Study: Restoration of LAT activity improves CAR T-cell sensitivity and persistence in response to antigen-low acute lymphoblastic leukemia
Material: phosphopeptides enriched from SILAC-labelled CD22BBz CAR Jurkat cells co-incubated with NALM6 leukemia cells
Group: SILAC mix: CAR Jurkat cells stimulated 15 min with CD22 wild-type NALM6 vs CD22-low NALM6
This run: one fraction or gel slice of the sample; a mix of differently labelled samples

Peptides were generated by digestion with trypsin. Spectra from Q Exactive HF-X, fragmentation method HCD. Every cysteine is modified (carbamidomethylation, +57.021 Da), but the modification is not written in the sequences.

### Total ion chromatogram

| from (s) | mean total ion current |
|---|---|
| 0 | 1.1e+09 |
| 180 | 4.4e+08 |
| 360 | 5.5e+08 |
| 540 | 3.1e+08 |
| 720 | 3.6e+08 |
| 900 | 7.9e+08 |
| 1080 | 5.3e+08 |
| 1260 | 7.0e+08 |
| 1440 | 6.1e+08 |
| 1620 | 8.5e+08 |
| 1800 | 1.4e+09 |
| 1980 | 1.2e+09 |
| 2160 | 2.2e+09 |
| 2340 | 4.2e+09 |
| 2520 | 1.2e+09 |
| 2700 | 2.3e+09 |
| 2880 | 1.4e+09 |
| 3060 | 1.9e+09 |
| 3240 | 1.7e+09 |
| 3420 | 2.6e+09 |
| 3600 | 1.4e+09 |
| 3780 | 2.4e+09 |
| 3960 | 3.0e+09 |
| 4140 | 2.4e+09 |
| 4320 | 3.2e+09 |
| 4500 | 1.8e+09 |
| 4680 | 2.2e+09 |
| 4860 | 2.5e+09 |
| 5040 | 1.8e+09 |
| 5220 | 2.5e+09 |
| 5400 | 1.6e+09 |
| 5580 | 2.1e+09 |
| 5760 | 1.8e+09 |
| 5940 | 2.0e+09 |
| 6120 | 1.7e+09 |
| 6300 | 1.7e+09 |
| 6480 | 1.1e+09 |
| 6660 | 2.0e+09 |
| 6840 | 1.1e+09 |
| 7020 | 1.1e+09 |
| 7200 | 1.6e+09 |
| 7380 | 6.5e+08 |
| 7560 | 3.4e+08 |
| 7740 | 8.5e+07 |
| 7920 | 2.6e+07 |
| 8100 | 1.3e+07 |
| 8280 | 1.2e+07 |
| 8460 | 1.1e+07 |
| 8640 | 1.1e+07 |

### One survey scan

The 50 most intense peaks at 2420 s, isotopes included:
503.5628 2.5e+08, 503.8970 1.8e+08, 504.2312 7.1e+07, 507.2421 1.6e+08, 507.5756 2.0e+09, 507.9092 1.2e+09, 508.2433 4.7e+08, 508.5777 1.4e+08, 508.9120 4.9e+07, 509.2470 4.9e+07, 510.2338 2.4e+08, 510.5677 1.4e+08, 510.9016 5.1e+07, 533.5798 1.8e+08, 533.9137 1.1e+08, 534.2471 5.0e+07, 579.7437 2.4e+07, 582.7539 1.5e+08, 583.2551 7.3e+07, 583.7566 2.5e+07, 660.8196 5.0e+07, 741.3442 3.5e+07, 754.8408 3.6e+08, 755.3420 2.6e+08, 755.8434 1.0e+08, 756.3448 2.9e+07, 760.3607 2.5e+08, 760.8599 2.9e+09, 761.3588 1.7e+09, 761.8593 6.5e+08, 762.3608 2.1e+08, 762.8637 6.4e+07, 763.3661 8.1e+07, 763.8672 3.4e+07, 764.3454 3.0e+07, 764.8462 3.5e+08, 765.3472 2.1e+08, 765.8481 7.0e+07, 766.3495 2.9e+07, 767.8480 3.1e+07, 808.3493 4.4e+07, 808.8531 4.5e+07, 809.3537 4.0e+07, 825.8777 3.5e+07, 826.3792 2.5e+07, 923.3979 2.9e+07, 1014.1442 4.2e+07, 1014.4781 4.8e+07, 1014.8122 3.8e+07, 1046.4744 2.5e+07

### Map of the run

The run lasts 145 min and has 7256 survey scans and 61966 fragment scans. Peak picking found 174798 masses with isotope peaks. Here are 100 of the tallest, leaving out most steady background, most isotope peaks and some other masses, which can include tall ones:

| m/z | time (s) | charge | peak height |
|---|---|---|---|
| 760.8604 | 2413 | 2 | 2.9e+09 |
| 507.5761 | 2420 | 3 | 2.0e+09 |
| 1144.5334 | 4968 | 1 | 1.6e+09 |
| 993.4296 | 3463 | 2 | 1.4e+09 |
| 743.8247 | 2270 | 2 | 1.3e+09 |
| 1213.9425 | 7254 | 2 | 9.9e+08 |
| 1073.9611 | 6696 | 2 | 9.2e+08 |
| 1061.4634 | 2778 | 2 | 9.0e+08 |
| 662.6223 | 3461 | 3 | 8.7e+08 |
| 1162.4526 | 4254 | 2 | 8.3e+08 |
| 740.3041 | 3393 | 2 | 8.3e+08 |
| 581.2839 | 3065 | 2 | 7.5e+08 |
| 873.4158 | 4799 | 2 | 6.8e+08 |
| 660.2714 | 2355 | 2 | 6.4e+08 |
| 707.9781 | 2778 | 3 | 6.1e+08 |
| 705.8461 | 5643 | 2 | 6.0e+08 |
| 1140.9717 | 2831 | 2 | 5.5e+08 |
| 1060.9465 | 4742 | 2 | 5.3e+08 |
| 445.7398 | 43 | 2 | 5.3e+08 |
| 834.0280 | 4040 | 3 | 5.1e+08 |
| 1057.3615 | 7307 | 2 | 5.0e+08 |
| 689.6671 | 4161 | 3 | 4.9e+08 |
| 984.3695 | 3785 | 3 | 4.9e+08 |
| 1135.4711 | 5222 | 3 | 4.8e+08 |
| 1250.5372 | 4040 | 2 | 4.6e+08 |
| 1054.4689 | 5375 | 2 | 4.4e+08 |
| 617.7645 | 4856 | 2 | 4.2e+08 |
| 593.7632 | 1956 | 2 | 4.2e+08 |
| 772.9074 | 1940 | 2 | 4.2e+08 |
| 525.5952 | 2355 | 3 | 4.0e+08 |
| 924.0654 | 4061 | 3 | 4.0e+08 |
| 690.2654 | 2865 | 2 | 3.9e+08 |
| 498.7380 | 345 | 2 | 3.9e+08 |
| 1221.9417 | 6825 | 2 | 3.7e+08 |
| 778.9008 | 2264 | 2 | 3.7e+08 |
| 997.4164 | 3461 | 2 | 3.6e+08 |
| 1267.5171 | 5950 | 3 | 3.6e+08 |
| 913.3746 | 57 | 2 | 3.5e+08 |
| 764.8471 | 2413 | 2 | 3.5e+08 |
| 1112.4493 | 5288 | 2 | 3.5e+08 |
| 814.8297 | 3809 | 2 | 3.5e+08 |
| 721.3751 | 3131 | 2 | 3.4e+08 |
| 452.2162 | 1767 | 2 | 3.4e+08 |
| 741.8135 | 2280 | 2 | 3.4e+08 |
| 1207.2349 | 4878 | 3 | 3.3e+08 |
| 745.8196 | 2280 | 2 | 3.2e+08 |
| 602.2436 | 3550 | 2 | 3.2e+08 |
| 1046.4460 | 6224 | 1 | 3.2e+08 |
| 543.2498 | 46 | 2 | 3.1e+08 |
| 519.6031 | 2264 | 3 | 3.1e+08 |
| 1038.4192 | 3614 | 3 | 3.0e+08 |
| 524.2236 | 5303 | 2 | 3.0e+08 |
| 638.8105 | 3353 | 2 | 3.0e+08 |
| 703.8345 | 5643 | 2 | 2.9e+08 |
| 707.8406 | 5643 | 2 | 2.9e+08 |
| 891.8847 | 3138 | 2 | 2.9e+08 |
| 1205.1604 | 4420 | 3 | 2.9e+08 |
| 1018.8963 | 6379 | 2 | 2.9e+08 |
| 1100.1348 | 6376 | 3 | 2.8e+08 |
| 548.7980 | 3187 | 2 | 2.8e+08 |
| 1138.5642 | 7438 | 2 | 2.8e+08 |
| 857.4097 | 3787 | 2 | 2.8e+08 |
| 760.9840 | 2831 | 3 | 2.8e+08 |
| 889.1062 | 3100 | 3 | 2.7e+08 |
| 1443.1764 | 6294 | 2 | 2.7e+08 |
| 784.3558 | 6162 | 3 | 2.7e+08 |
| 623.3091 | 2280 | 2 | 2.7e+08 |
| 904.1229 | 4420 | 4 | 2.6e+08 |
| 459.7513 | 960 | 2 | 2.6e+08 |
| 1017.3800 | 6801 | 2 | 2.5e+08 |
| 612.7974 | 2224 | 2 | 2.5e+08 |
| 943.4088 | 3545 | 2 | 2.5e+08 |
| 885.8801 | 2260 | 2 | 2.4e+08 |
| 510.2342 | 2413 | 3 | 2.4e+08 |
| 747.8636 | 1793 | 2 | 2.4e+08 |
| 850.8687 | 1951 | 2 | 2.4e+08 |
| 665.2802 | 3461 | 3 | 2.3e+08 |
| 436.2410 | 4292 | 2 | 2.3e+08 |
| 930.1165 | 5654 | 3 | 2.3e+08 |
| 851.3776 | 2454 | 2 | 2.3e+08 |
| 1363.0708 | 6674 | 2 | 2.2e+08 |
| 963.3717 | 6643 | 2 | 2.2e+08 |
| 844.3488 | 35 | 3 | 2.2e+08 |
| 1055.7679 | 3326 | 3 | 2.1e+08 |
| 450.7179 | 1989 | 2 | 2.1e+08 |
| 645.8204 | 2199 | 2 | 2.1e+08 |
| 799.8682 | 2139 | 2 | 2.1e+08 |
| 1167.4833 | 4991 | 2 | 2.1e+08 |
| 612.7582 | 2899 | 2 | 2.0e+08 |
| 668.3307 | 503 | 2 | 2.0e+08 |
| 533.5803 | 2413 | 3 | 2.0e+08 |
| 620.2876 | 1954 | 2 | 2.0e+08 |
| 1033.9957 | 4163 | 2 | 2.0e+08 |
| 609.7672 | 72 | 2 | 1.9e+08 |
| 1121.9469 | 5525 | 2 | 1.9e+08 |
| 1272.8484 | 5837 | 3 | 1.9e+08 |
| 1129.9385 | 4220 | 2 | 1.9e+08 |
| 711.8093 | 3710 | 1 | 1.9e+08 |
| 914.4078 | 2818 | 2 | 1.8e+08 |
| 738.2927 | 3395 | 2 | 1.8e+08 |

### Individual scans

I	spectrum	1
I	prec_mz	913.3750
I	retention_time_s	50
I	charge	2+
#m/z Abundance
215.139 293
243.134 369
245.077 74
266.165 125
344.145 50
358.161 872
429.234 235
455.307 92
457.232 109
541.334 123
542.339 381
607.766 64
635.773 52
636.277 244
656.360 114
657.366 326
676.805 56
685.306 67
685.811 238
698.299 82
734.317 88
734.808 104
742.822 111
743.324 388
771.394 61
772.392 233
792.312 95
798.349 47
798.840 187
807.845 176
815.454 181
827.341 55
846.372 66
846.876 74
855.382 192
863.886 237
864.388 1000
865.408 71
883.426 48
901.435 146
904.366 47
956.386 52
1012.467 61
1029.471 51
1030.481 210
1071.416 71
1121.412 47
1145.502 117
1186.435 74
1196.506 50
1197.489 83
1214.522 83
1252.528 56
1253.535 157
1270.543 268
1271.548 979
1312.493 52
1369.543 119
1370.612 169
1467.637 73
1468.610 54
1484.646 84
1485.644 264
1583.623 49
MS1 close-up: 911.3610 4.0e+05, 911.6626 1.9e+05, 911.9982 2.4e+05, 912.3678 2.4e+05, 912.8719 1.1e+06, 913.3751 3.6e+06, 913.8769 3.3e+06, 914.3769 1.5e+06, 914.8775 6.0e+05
Identified fragments: y2 +DK[+4.0251] (266.165), y4 +GK[+4.0251] (455.307), y5 +S (542.339), y6 +D (657.366), y7 +D (772.392), y8 +E (901.435), y9 +E (1030.481), y10 +D (1145.502), y11 +S[+79.9663] (1312.493), y13^2 +VG (734.808), y14 +D (1583.623), y14^2 (792.312), b2 +IE (243.134), b3 +D (358.161), b4 +V (457.232), y8-18 (883.426), y9-18 (1012.467), y11-98 (1214.522), y11-98^2 (607.766), y12-98 (1271.548), y12-98^2 (636.277), y13-98 (1370.612), y13-98^2 (685.811), y14-98 (1485.644), y14-98^2 (743.324), y15-98^2 (807.845), b7-98 (698.299), b8-98 (827.341), b9-98 (956.386), b10-98 (1071.416), b11-98 (1186.435), a2 (215.139), a4 (429.234), p-98^2 (864.388), p-18^2 (904.366), internal-ED (245.077), internal-EDV (344.145)
Shortlist:
  IEDVGS[+79.9663]DEEDDSGK[+4.0251]DK[+4.0251] - 99%
From: Heat shock protein HSP 90-beta (HSP90AB1, P08238) (or a close relative)

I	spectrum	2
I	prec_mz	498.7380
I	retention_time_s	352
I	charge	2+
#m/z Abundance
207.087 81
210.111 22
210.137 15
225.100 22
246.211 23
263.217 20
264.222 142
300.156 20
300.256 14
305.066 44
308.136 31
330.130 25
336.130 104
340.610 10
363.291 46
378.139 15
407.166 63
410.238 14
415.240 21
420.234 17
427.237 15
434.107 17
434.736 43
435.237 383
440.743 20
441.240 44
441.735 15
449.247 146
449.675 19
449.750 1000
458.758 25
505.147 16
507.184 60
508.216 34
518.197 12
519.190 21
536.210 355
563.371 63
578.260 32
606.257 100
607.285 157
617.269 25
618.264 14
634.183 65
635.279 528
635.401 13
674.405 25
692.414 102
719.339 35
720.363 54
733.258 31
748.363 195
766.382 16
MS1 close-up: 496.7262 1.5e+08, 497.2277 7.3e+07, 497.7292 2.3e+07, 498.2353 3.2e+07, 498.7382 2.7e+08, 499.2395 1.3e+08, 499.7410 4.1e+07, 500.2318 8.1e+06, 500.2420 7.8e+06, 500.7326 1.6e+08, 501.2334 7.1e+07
Identified fragments: y2 +LK[+4.0251] (264.222), y3 +V (363.291), y5 +AE (563.371), y6 +E (692.414), y7^2 +H (415.240), b2 +S[+79.9663]H (305.066), b3 +E (434.107), b4 +A (505.147), b5 +E (634.183), b6 +V (733.258), y2-18 (246.211), y6-18 (674.405), b2-98 (207.087), b3-98 (336.130), b4-98 (407.166), b5-98 (536.210), b6-98 (635.279), b7-98 (748.363), p-98^2 (449.750), internal-AEV (300.156), internal-EAE (330.130)
Shortlist:
  S[+79.9663]HEAEVLK[+4.0251] - 99%
From: Stathmin (STMN1, P16949)

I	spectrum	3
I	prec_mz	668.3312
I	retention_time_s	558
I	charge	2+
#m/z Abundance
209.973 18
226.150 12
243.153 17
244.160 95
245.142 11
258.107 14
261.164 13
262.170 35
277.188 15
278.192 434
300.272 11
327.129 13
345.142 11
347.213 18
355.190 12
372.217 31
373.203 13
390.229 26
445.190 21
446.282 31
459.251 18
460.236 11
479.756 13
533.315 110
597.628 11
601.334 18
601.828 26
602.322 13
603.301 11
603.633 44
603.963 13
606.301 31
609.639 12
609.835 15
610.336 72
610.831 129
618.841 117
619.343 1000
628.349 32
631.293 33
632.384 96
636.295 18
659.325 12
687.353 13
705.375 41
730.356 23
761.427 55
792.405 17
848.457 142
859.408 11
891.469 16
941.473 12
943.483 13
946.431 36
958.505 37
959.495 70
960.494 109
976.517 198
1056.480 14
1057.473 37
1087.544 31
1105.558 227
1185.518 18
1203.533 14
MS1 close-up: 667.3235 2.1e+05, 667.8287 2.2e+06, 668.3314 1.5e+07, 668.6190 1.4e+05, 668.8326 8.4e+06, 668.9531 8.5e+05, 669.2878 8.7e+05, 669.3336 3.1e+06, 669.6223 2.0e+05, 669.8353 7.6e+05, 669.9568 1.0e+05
Identified fragments: y2 +PR[+6.0201] (278.192), y3 +S[+79.9663] (445.190), y5 +SV (631.293), y6 +V (730.356), y7 +E (859.408), y8 +S (946.431), y10 +EQ (1203.533), b2 +K[+4.0251]E (262.170), b3 +Q (390.229), b5 +SE (606.301), b6 +V (705.375), b7 +S (792.405), b8 +V (891.469), y2-17 (261.164), y3-98 (347.213), y4-98 (446.282), y5-98 (533.315), y6-98 (632.384), y7-98 (761.427), y8-98 (848.457), y9-98 (976.517), y9-18 (1056.480), y9-17 (1057.473), y10-98 (1105.558), y10-18 (1185.518), b2-18 (244.160), b2-17 (245.142), b3-18 (372.217), b3-17 (373.203), b4-18 (459.251), b4-17 (460.236), b6-18 (687.353), b9-98 (960.494), p-98^2 (619.343), p-18^2 (659.325), internal-EQ (258.107), internal-EQS-18 (327.129), internal-EQS (345.142)
Shortlist:
  K[+4.0251]EQSEVSVS[+79.9663]PR[+6.0201] - 99%
From: Arginine/serine-rich coiled-coil protein 2 (RSRC2, Q7L4I2)

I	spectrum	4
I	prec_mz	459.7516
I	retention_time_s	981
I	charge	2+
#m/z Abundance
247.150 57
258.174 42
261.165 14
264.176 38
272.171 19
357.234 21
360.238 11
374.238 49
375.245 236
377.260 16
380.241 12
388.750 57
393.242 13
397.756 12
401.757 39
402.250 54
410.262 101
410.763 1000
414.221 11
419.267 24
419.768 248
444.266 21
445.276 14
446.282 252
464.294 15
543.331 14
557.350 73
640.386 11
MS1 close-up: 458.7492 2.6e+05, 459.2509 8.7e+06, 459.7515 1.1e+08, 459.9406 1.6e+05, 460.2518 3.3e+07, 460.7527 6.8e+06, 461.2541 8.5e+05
Identified fragments: y3 +PPR[+6.0201] (375.245), b2 +TR[+6.0201] (264.176), b3 +L (377.260), y2-17 (261.165), y3-18 (357.234), y4-98 (444.266), y5-98 (557.350), b2-17 (247.150), b3-17 (360.238), b4-98 (446.282), b5-98 (543.331), b5-98^2 (272.171), b6-98 (640.386), p-98^2 (410.763)
Shortlist:
  TR[+6.0201]LS[+79.9663]PPR[+6.0201] - 99%
From: RNA-binding protein 14 (RBM14, Q96PK6)

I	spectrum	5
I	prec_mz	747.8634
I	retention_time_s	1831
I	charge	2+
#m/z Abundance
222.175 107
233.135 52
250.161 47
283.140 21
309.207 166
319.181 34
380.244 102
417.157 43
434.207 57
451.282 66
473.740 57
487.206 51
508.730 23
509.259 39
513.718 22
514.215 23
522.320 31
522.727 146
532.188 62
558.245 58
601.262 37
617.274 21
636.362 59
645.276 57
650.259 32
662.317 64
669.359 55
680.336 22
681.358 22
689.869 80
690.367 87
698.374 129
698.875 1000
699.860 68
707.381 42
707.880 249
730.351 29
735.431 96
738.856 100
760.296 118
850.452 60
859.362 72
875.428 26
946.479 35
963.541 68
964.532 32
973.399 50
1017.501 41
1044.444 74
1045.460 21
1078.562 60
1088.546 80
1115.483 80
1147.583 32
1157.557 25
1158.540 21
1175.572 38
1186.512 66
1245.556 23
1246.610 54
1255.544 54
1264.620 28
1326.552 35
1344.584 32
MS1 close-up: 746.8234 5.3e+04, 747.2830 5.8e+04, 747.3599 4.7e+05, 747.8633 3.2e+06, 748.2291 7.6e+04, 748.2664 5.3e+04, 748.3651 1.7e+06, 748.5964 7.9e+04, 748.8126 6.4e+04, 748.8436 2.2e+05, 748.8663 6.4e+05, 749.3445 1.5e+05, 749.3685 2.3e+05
Identified fragments: y2 +AK[+4.0251] (222.175), y3 +S (309.207), y4 +A (380.244), y5 +A (451.282), y6 +A (522.320), y7 +N (636.362), y8 +V (735.431), y9 +D (850.452), y10 +I (963.541), y11 +D (1078.562), y12 +S[+79.9663] (1245.556), b2 +SR[+6.0201] (250.161), b3 +S[+79.9663] (417.157), b4 +D (532.188), b5 +I (645.276), b6 +D (760.296), b7 +V (859.362), b8 +N (973.399), b8^2 (487.206), b9 +A (1044.444), b9^2 (522.727), b10 +A (1115.483), b10^2 (558.245), b11 +A (1186.512), b13 +SA (1344.584), y12-98 (1147.583), b2-17 (233.135), b3-98 (319.181), b4-98 (434.207), b6-98 (662.317), b8-98 (875.428), b9-98 (946.479), b9-98^2 (473.740), b9-18^2 (513.718), b9-17^2 (514.215), b10-98 (1017.501), b10-98^2 (509.259), b11-98 (1088.546), b12-98 (1175.572), b12-18 (1255.544), b13-98 (1246.610), a5 (617.274), p-98^2 (698.875), p-18^2 (738.856)
Shortlist:
  SR[+6.0201]S[+79.9663]DIDVNAAASAK[+4.0251] - 98%
From: CLIP-associating protein 1 (CLASP1, Q7Z460)

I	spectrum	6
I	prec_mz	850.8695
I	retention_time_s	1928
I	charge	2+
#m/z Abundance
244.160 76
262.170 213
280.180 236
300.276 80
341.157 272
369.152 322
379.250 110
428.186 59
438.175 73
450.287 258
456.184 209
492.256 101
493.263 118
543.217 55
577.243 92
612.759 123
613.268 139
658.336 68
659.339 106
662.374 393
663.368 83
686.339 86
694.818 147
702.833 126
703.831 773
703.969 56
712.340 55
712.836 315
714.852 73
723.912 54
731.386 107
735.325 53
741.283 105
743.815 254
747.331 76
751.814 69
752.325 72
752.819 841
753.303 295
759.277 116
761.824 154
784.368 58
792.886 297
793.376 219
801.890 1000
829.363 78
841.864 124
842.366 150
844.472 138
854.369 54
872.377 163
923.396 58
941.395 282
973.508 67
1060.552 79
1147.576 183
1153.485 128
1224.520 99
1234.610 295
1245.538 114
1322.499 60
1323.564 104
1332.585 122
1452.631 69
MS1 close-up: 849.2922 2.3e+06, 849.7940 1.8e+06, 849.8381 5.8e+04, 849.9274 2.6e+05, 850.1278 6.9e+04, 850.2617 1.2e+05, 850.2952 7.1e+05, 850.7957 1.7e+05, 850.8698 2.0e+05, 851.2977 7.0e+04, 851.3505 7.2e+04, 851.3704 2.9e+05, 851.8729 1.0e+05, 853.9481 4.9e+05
Identified fragments: y2 +EK[+4.0251] (280.180), y3 +V (379.250), y4 +A (450.287), y6 +PD (662.374), y7 +S[+79.9663] (829.363), y12 (1332.585), y13^2 +H (735.325), b4 (369.152), b5 +S (456.184), b6 +S (543.217), b9 +SEL (872.377), b13 (1322.499), y2-18 (262.170), y7-98 (731.386), y8-98 (844.472), y9-98 (973.508), y10-98 (1060.552), y11-98 (1147.576), y12-98 (1234.610), y13-98^2 (686.339), y14-98^2 (714.852), b5-18 (438.175), b8-18 (741.283), b9-18 (854.369), b10-98 (941.395), b12-98 (1153.485), b12-98^2 (577.243), b13-98 (1224.520), b13-98^2 (612.759), b14-98 (1323.564), b15-98 (1452.631), a4 (341.157), a5 (428.186), p-98^2 (801.890), p-18^2 (841.864), p-17^2 (842.366)
Shortlist:
  SSGHSSSELS[+79.9663]PDAVEK[+4.0251] - 99%
From: Serine/arginine repetitive matrix protein 2 (SRRM2, Q9UQ35)

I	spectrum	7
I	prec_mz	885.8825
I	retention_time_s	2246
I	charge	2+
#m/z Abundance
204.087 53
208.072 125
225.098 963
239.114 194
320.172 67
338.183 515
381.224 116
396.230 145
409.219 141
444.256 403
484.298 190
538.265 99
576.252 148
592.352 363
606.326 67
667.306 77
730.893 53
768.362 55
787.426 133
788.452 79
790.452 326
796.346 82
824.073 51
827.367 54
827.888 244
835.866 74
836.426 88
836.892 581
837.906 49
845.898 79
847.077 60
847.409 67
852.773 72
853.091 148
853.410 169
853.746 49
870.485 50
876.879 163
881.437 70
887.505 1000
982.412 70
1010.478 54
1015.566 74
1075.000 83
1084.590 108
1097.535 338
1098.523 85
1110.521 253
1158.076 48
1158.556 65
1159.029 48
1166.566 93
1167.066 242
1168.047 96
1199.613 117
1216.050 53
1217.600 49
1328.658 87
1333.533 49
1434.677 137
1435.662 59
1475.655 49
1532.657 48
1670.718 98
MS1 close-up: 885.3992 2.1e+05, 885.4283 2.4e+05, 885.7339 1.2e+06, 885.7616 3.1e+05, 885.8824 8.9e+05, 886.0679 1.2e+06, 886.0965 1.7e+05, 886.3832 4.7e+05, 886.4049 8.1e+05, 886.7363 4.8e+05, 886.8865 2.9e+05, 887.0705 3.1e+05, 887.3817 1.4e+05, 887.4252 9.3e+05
Identified fragments: y4 (484.298), y10 (1097.535), y14 (1532.657), b2 +HT (239.114), y11-98 (1166.566), y14-98 (1434.677), y15-98^2 (768.362), b6-98 (576.252), p-98^2 (836.892), p-18^2 (876.879)
Shortlist:
  HTGPNS[+79.9663]PDTANDGFVR[+6.0201] - 90%
From: Heterogeneous nuclear ribonucleoprotein H (HNRNPH1, P31943) (or a close relative)

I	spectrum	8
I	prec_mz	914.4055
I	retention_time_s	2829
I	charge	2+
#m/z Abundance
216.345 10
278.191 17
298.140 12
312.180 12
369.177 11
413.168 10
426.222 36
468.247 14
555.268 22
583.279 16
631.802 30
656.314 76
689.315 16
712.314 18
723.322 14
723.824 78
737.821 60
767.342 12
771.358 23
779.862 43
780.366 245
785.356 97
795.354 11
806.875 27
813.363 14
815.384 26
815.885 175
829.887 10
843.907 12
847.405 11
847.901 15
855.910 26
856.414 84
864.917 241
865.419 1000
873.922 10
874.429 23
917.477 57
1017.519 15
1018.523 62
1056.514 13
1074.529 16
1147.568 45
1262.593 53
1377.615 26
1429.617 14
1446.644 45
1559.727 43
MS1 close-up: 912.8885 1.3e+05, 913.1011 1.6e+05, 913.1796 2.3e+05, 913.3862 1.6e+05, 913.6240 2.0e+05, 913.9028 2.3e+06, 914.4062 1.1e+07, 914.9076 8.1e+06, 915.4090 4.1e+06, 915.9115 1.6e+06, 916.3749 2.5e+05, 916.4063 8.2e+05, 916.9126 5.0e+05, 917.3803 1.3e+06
Identified fragments: y2 +MR[+6.0201] (312.180), y3 +N (426.222), y4 +E (555.268), y5 +T (656.314), y6 +E (785.356), y7 +K[+4.0251] (917.477), y8 +T (1018.523), y9 +E (1147.568), y10 +D (1262.593), y10^2 (631.802), y11 +D (1377.615), y11^2 (689.315), y6-18 (767.342), y12-98 (1446.644), y12-98^2 (723.824), y13-98 (1559.727), y13-98^2 (780.366), y14-98^2 (815.885), b5-98 (468.247), b7-98 (712.314), b8-98 (813.363), b10-98 (1074.529), p-98^2 (865.419)
Shortlist:
  VALS[+79.9663]DDETK[+4.0251]ETENMR[+6.0201] - 99%
From: DNA polymerase delta subunit 3 (POLD3, Q15054)

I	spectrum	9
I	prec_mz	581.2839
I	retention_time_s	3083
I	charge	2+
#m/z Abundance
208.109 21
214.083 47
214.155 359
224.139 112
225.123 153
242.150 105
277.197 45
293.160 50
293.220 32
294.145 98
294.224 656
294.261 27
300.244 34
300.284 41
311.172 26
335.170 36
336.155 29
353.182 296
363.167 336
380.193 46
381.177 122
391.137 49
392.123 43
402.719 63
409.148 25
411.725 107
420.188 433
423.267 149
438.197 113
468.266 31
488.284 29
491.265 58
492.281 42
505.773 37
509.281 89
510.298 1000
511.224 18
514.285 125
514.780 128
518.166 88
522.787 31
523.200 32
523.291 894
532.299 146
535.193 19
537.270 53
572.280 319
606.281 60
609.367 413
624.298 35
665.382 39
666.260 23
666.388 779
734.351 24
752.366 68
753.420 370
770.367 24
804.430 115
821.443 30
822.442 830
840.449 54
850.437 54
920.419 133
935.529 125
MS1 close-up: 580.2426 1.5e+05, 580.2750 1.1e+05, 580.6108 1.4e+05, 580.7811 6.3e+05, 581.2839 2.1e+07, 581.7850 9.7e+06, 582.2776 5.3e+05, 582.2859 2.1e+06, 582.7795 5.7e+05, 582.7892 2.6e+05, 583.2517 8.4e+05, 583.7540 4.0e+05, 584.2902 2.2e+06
Identified fragments: y2 +IR[+6.0201] (294.224), y3 +E (423.267), y4 +S (510.298), y5 +V (609.367), y6 +G (666.388), y7 +S (753.420), y8 +S[+79.9663] (920.419), b2 +QL (242.150), b3 +S[+79.9663] (409.148), y2-17 (277.197), y8-98 (822.442), y8-98^2 (411.725), y9-98 (935.529), y9-98^2 (468.266), b2-18 (224.139), b2-17 (225.123), b3-98 (311.172), b3-18 (391.137), b3-17 (392.123), b5-18 (535.193), b8-98 (770.367), a2 (214.155), p-98^2 (532.299), p-18^2 (572.280)
Shortlist:
  QLS[+79.9663]SGVSEIR[+6.0201] - 99%
From: Heat shock protein beta-1 (HSPB1, P04792)

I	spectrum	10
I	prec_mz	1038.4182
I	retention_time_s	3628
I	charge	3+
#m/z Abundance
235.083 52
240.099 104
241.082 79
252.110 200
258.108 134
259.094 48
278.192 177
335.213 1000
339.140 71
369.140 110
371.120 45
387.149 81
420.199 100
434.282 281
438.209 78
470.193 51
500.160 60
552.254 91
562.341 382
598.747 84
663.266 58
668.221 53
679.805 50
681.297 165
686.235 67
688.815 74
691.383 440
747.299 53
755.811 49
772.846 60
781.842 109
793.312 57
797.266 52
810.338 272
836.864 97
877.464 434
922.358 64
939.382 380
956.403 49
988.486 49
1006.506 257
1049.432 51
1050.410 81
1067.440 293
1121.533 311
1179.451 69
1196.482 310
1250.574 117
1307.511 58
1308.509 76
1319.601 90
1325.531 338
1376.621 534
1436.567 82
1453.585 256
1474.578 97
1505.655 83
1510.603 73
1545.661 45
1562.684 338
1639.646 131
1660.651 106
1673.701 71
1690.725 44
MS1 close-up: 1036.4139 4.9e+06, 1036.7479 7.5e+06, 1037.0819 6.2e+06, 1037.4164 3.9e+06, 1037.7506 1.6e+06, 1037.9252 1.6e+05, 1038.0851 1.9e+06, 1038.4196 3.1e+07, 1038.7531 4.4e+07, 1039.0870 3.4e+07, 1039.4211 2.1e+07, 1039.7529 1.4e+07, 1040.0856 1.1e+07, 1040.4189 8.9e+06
Identified fragments: y2 +PR[+6.0201] (278.192), y3 +G (335.213), y4 +V (434.282), y5 +Q (562.341), y6 +E (691.383), y7 +W (877.464), y8 +E (1006.506), y9 +D (1121.533), y10 +E (1250.574), y14 (1660.651), b2 +NH (252.110), b3 +S (339.140), b4 +V (438.209), b5 +N (552.254), b6 +E (681.297), b7 +E (810.338), b8 +E (939.382), b8^2 (470.193), b9 +Q (1067.440), b10 +E (1196.482), b10^2 (598.747), b11 +E (1325.531), b11^2 (663.266), b12 +Q (1453.585), b13 +G (1510.603), b13^2 (755.811), b14 +E (1639.646), y11-98 (1319.601), y12-98 (1376.621), y12-98^2 (688.815), y13-98 (1505.655), y14-98 (1562.684), y14-98^2 (781.842), b2-17 (235.083), b4-18 (420.199), b7-17 (793.312), b8-17 (922.358), b9-18 (1049.432), b9-17 (1050.410), b10-17 (1179.451), b11-18 (1307.511), b11-17 (1308.509), b12-17 (1436.567), b13-17^2 (747.299), internal-EQ-18 (240.099), internal-EE-18 (241.082), internal-EQ (258.108), internal-EE (259.094), internal-EEQ-18 (369.140), internal-EEQ (387.149)
Shortlist:
  NHSVNEEEQEEQGEGS[+79.9663]EDEWEQVGPR[+6.0201] - 99%
From: Ubiquitin carboxyl-terminal hydrolase 10 (USP10, Q14694)

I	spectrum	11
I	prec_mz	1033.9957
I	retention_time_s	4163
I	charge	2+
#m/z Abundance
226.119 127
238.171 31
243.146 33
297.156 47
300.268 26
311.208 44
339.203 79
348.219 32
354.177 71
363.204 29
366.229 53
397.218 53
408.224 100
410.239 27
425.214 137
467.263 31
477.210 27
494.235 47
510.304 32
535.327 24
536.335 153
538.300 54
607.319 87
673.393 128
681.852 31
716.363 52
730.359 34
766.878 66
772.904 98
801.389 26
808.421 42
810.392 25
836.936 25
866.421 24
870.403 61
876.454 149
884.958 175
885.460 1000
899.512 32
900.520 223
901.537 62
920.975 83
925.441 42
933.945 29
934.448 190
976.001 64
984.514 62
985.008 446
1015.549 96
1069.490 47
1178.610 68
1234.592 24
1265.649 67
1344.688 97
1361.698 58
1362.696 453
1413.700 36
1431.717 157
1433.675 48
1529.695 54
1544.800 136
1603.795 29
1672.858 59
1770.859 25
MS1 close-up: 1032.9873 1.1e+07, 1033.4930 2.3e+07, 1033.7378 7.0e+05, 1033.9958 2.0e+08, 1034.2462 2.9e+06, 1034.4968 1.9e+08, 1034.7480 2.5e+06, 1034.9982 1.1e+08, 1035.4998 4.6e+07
Identified fragments: y2 +SK[+4.0251] (238.171), y3 +Q (366.229), y5 +GL (536.335), y6 +H (673.393), y9 +GGL (900.520), y10 +D (1015.549), y11 +Y (1178.610), y12 +S (1265.649), y13 +P (1362.696), y13^2 (681.852), y14 +S[+79.9663] (1529.695), y18^2 (934.448), b4 (297.156), b5 +G (354.177), b6 +A (425.214), b7 +L (538.300), y3-18 (348.219), y13-18 (1344.688), y14-98 (1431.717), y14-98^2 (716.363), y15-98 (1544.800), y15-98^2 (772.904), y16-98^2 (808.421), y17-98 (1672.858), y17-98^2 (836.936), y18-98^2 (885.460), y18-18^2 (925.441), y19-98^2 (920.975), b8-98 (607.319), b12-98 (1069.490), b16-98 (1433.675), b18-98 (1603.795), b19-98^2 (866.421), a6 (397.218), a7 (510.304), p-98^2 (985.008), internal-GAP (226.119), internal-PGAL (339.203)
Shortlist:
  AGAPGALS[+79.9663]PSYDGGLHGLQSK[+4.0251] - 99%
From: Transcription factor E2-alpha (TCF3, P15923)

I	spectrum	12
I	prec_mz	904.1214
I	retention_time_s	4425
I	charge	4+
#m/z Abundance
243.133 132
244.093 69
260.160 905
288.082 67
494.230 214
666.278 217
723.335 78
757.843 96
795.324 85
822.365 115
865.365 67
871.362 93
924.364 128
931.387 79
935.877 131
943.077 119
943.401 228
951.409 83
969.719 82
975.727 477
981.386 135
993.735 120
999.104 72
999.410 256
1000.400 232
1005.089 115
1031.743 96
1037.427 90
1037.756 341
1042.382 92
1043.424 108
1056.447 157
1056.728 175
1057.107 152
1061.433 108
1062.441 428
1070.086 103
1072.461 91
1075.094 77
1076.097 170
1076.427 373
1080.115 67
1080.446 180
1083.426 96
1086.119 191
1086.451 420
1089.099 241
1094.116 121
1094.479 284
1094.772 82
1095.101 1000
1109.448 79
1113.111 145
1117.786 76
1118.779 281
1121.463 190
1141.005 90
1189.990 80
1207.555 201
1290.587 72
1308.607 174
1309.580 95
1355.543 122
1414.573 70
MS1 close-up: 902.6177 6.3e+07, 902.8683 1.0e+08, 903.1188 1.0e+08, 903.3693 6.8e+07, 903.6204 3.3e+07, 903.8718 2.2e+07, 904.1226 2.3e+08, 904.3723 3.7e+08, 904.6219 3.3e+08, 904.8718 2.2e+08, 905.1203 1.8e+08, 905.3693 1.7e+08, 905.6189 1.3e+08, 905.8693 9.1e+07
Identified fragments: y2 +LQ (260.160), b4 (494.230), b6 +GD (666.278), b7 +E (795.324), b8 +E (924.364), b9 +G (981.386), b10 +L (1094.479), b11 +L (1207.555), b12 +T (1308.607), b13^2 +H (723.335), b15^2 +S[+79.9663]E (871.362), b16^2 +E (935.877), b17^2 +E (1000.400), b19^2 +LE (1121.463), b20^2 +H (1189.990), b22^3 +SQ (865.365), b25^3 +DTD (975.727), b26^3 +A (999.410), b27^3 +D (1037.756), b28^3 +D (1076.097), b29^3 +G (1095.101), b30^3 +A (1118.779), y2-17 (243.133), y13-17 (1355.543), b12-18 (1290.587), b14-98^2 (757.843), b15-98^2 (822.365), b17-98^2 (951.409), b19-98^2 (1072.461), b20-98^2 (1141.005), internal-QD (244.093), internal-DDG (288.082), b28^3+i (1076.427)
Shortlist:
  TR[+6.0201]DDGDEEGLLTHS[+79.9663]EEELEHSQDTDADDGALQ - 98%
From: RNA-binding protein Raly (RALY, Q9UKM9)

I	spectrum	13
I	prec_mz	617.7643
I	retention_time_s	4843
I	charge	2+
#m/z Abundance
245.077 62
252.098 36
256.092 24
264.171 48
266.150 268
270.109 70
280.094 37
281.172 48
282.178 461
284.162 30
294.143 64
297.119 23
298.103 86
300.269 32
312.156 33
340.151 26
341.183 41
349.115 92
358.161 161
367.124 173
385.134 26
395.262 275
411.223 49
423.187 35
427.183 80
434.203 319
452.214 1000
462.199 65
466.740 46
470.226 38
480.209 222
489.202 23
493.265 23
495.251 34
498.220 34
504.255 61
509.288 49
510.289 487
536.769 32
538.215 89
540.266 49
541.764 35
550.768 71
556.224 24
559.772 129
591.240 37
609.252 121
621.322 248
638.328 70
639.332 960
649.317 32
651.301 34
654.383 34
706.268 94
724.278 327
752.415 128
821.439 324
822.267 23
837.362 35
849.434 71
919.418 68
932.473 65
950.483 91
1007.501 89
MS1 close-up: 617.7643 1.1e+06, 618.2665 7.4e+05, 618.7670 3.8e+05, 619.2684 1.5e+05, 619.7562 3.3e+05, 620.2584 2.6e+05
Identified fragments: y2 +MK[+4.0251] (282.178), y3 +L (395.262), y4 +D (510.289), y5 +E (639.332), y6 +L (752.415), y7 +S[+79.9663] (919.418), y4-17 (493.265), y5-18 (621.322), y7-98 (821.439), y7-98^2 (411.223), y8-98 (950.483), y9-98 (1007.501), y9-98^2 (504.255), b3-18 (298.103), b4-98 (385.134), b5-98 (498.220), p-17^2 (609.252), internal-ED (245.077), internal-LED-18 (340.151), internal-LED (358.161), internal-EDLM (489.202)
Shortlist:
  EGES[+79.9663]LEDLMK[+4.0251] - 99%
From: Plastin-2 (LCP1, P13796)

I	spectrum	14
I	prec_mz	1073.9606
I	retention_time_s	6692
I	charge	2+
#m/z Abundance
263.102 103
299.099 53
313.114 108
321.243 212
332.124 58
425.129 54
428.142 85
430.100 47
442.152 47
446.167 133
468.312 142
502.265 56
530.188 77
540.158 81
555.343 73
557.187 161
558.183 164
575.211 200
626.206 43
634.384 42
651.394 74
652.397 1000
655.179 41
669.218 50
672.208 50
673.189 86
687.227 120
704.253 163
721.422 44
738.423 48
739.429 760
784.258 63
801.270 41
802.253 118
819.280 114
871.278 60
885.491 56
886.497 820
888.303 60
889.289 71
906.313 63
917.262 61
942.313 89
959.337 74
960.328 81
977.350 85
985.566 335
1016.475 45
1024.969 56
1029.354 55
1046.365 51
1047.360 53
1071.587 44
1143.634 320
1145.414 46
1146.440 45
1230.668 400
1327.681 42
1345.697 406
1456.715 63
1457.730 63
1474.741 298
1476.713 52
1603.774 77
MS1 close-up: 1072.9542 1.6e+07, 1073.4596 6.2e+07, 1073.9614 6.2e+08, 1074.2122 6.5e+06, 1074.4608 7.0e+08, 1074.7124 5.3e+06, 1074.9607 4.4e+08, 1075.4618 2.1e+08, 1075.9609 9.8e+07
Identified fragments: y3 +GLK[+4.0251] (321.243), y4 +F (468.312), y5 +S (555.343), y6 +P (652.397), y7 +S (739.429), y8 +F (886.497), y9 +V (985.566), y11 +AS (1143.634), y12 +S (1230.668), y13 +D (1345.697), y14 +E (1474.741), y15 +E (1603.774), b2 +FD (263.102), b3 +S[+79.9663] (430.100), b5 +NE (673.189), b7 +ED (917.262), y6-18 (634.384), y7-18 (721.422), y13-18 (1327.681), y14-18 (1456.715), b3-98 (332.124), b4-98 (446.167), b5-98 (575.211), b5-18 (655.179), b6-98 (704.253), b7-98 (819.280), b8-98 (906.313), b9-98 (977.350), p-98^2 (1024.969), internal-PSFGL (502.265), y14-18+i (1457.730)
Shortlist:
  FDS[+79.9663]NEEDSASVFSPSFGLK[+4.0251] - 99%
From: DNA topoisomerase 2-beta (TOP2B, Q02880)

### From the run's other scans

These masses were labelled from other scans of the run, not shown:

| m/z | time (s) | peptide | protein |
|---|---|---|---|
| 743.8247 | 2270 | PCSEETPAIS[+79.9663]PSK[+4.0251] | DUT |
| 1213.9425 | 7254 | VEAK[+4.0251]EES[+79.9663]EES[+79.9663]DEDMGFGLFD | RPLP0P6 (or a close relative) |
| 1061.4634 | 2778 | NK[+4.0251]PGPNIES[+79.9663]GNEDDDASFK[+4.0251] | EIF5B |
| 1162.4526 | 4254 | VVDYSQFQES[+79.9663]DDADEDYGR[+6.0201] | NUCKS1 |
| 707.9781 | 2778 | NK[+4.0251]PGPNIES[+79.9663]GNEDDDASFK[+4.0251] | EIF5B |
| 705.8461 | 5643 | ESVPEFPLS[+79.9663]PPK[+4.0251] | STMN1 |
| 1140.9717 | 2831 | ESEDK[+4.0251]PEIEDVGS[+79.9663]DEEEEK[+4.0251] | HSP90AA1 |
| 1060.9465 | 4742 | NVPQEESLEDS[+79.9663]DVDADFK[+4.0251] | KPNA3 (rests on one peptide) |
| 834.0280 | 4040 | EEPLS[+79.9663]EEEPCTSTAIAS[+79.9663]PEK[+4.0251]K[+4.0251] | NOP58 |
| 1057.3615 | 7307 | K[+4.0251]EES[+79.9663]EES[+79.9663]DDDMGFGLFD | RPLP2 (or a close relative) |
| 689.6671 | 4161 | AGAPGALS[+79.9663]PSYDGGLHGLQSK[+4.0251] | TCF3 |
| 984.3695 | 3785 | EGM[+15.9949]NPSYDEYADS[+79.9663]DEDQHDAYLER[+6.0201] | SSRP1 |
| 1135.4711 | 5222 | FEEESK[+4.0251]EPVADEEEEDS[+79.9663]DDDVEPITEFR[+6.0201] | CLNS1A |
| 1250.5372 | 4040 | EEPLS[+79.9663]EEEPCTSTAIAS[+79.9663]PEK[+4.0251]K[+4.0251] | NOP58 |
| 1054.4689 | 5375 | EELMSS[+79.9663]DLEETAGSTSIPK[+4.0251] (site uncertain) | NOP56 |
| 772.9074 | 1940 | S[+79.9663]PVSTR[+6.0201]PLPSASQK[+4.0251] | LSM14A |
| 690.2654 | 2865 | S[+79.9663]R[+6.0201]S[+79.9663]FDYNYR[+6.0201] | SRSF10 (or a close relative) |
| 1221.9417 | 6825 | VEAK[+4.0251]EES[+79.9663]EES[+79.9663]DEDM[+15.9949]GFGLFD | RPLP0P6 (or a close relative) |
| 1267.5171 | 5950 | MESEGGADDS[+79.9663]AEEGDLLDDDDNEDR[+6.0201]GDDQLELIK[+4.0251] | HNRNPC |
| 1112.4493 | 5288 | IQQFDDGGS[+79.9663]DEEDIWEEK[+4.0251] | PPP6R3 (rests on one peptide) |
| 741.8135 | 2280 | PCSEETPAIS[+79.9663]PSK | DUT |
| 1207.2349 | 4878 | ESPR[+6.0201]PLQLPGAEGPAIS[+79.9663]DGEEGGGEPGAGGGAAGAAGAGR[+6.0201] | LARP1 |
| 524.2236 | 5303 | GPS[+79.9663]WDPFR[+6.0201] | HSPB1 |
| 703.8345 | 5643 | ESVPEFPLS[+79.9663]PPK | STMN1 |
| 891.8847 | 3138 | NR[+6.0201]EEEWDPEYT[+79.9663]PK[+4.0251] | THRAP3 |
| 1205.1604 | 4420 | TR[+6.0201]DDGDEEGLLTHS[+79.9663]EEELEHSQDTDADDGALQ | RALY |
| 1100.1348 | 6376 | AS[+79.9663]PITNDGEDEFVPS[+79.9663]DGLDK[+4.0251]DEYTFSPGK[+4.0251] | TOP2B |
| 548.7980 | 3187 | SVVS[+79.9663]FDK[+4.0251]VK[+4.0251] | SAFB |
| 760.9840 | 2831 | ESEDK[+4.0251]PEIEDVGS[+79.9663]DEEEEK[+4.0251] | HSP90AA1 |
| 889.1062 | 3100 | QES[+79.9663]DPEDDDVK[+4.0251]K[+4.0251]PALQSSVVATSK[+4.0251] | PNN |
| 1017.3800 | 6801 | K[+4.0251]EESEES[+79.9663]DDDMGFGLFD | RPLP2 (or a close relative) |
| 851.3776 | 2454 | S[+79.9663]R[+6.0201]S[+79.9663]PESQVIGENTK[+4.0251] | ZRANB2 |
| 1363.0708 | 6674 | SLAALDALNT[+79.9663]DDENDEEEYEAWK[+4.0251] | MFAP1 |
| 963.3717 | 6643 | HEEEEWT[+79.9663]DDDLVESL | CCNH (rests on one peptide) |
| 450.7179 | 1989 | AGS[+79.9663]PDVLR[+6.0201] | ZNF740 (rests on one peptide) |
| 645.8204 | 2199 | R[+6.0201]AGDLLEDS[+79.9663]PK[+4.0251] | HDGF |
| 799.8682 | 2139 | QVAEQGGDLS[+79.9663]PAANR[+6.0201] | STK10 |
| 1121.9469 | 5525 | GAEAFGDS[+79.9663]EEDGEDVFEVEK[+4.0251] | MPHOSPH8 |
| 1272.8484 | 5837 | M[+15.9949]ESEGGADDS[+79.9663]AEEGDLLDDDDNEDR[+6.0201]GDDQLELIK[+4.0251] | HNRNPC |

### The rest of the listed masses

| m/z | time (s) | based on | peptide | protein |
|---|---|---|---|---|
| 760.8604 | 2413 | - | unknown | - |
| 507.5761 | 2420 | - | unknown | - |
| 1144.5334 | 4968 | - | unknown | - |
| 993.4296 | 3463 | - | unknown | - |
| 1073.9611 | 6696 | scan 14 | FDS[+79.9663]NEEDSASVFSPSFGLK[+4.0251] | TOP2B |
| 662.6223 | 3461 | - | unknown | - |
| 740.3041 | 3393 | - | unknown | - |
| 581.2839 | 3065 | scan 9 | QLS[+79.9663]SGVSEIR[+6.0201] | HSPB1 |
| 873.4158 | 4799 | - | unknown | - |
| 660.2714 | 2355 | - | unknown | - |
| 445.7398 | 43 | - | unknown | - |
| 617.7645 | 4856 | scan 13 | EGES[+79.9663]LEDLMK[+4.0251] | LCP1 |
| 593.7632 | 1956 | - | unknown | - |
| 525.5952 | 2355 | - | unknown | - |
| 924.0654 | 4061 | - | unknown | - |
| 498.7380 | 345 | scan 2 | S[+79.9663]HEAEVLK[+4.0251] | STMN1 |
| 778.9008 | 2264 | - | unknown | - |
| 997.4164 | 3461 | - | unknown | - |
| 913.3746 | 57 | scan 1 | IEDVGS[+79.9663]DEEDDSGK[+4.0251]DK[+4.0251] | HSP90AB1 (or a close relative) |
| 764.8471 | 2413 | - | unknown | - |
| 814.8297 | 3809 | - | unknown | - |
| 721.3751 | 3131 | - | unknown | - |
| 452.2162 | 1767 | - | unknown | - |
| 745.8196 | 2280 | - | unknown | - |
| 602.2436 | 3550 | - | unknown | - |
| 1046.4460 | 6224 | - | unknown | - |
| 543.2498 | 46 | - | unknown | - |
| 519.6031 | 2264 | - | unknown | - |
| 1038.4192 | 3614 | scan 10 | NHSVNEEEQEEQGEGS[+79.9663]EDEWEQVGPR[+6.0201] | USP10 |
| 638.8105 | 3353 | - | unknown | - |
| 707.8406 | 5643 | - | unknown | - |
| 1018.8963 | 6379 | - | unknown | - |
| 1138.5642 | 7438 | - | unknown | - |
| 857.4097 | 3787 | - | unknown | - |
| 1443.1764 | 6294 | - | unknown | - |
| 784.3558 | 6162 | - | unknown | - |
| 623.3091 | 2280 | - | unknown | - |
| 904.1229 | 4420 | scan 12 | TR[+6.0201]DDGDEEGLLTHS[+79.9663]EEELEHSQDTDADDGALQ | RALY |
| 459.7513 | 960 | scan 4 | TR[+6.0201]LS[+79.9663]PPR[+6.0201] | RBM14 |
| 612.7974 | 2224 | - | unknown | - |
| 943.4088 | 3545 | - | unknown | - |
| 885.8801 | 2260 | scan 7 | HTGPNS[+79.9663]PDTANDGFVR[+6.0201] | HNRNPH1 (or a close relative) |
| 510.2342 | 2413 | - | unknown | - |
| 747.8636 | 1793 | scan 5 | SR[+6.0201]S[+79.9663]DIDVNAAASAK[+4.0251] | CLASP1 |
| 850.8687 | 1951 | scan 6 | SSGHSSSELS[+79.9663]PDAVEK[+4.0251] | SRRM2 |
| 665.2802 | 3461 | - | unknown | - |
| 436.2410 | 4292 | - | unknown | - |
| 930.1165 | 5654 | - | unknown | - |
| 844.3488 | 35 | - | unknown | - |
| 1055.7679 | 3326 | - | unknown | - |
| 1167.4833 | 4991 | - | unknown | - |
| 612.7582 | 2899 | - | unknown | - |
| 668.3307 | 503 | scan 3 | K[+4.0251]EQSEVSVS[+79.9663]PR[+6.0201] | RSRC2 |
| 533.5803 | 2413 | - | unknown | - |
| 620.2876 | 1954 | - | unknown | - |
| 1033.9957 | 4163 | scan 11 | AGAPGALS[+79.9663]PSYDGGLHGLQSK[+4.0251] | TCF3 |
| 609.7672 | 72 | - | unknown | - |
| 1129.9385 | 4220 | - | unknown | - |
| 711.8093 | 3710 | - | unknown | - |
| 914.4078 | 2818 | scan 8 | VALS[+79.9663]DDETK[+4.0251]ETENMR[+6.0201] | POLD3 |
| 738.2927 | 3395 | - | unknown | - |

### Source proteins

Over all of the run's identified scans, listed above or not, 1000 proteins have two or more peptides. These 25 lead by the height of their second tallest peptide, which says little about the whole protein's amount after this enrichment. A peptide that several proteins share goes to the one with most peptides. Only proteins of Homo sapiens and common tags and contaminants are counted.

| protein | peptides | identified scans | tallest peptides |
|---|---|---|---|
| Stathmin (STMN1, P16949) | 7 | 51 | 6.0e+08 3.9e+08 3.6e+06 |
| Heat shock protein beta-1 (HSPB1, P04792) | 5 | 12 | 7.5e+08 3.0e+08 9.5e+06 |
| DNA topoisomerase 2-beta (TOP2B, Q02880) | 21 | 65 | 9.2e+08 2.8e+08 1.2e+08 |
| Heterogeneous nuclear ribonucleoproteins C1/C2 (HNRNPC, P07910) | 6 | 96 | 3.6e+08 2.1e+08 1.3e+07 |
| Thyroid hormone receptor-associated protein 3 (THRAP3, Q9Y2W1) | 19 | 177 | 2.9e+08 1.5e+08 8.7e+07 |
| CapZ-interacting protein (RCSD1, Q6JBY9) | 14 | 91 | 1.5e+08 1.2e+08 1.1e+08 |
| Plastin-2 (LCP1, P13796) | 4 | 40 | 4.2e+08 1.2e+08 1.1e+06 |
| Nucleolar protein 58 (NOP58, Q9Y2X3) | 3 | 20 | 5.1e+08 1.2e+08 1.5e+06 |
| Scaffold attachment factor B1 (SAFB, Q15424) | 6 | 16 | 2.8e+08 1.2e+08 2.8e+07 |
| Serine/arginine repetitive matrix protein 2 (SRRM2, Q9UQ35) | 44 | 133 | 2.4e+08 9.2e+07 7.1e+07 |
| La-related protein 1 (LARP1, Q6PKG0) | 9 | 33 | 3.3e+08 7.5e+07 4.5e+06 |
| Serine/threonine-protein kinase PRP4 homolog (PRP4K, Q13523) | 14 | 48 | 1.4e+08 6.5e+07 5.4e+07 |
| BCL11 transcription factor A (BCL11A, Q9H165) | 6 | 18 | 8.8e+07 6.5e+07 8.6e+06 |
| Heat shock protein HSP 90-alpha (HSP90AA1, P07900) | 9 | 67 | 5.5e+08 5.8e+07 1.0e+07 |
| High mobility group protein HMG-I/HMG-Y (HMGA1, P17096) | 6 | 21 | 9.9e+07 5.8e+07 4.0e+06 |
| Serine/arginine repetitive matrix protein 1 (SRRM1, Q8IYB3) | 25 | 123 | 9.8e+07 5.6e+07 4.2e+07 |
| Proline-rich protein PRCC (PRCC, Q92733) | 3 | 25 | 7.0e+07 5.3e+07 4.7e+07 |
| Nucleophosmin (NPM1, P06748) | 5 | 415 | 1.7e+08 5.2e+07 4.1e+07 |
| cAMP-dependent protein kinase type II-alpha regulatory subunit (PRKAR2A, P13861) | 3 | 15 | 1.3e+08 4.7e+07 3.1e+06 |
| Guanine nucleotide-binding protein-like 1 (GNL1, P36915) | 3 | 35 | 7.7e+07 4.6e+07 0 |
| Pinin (PNN, Q9H307) | 7 | 34 | 2.7e+08 4.6e+07 1.1e+07 |
| Serine/arginine-rich splicing factor 3 (SRSF3, P84103) | 3 | 8 | 5.0e+07 4.6e+07 5.2e+05 |
| Bcl-2-associated transcription factor 1 (BCLAF1, Q9NYF8) | 16 | 56 | 6.3e+07 4.4e+07 3.2e+07 |
| Proliferation marker protein Ki-67 (MKI67, P46013) | 20 | 45 | 9.7e+07 4.4e+07 3.0e+07 |
| CLIP-associating protein 1 (CLASP1, Q7Z460) | 6 | 16 | 2.4e+08 4.4e+07 2.5e+07 |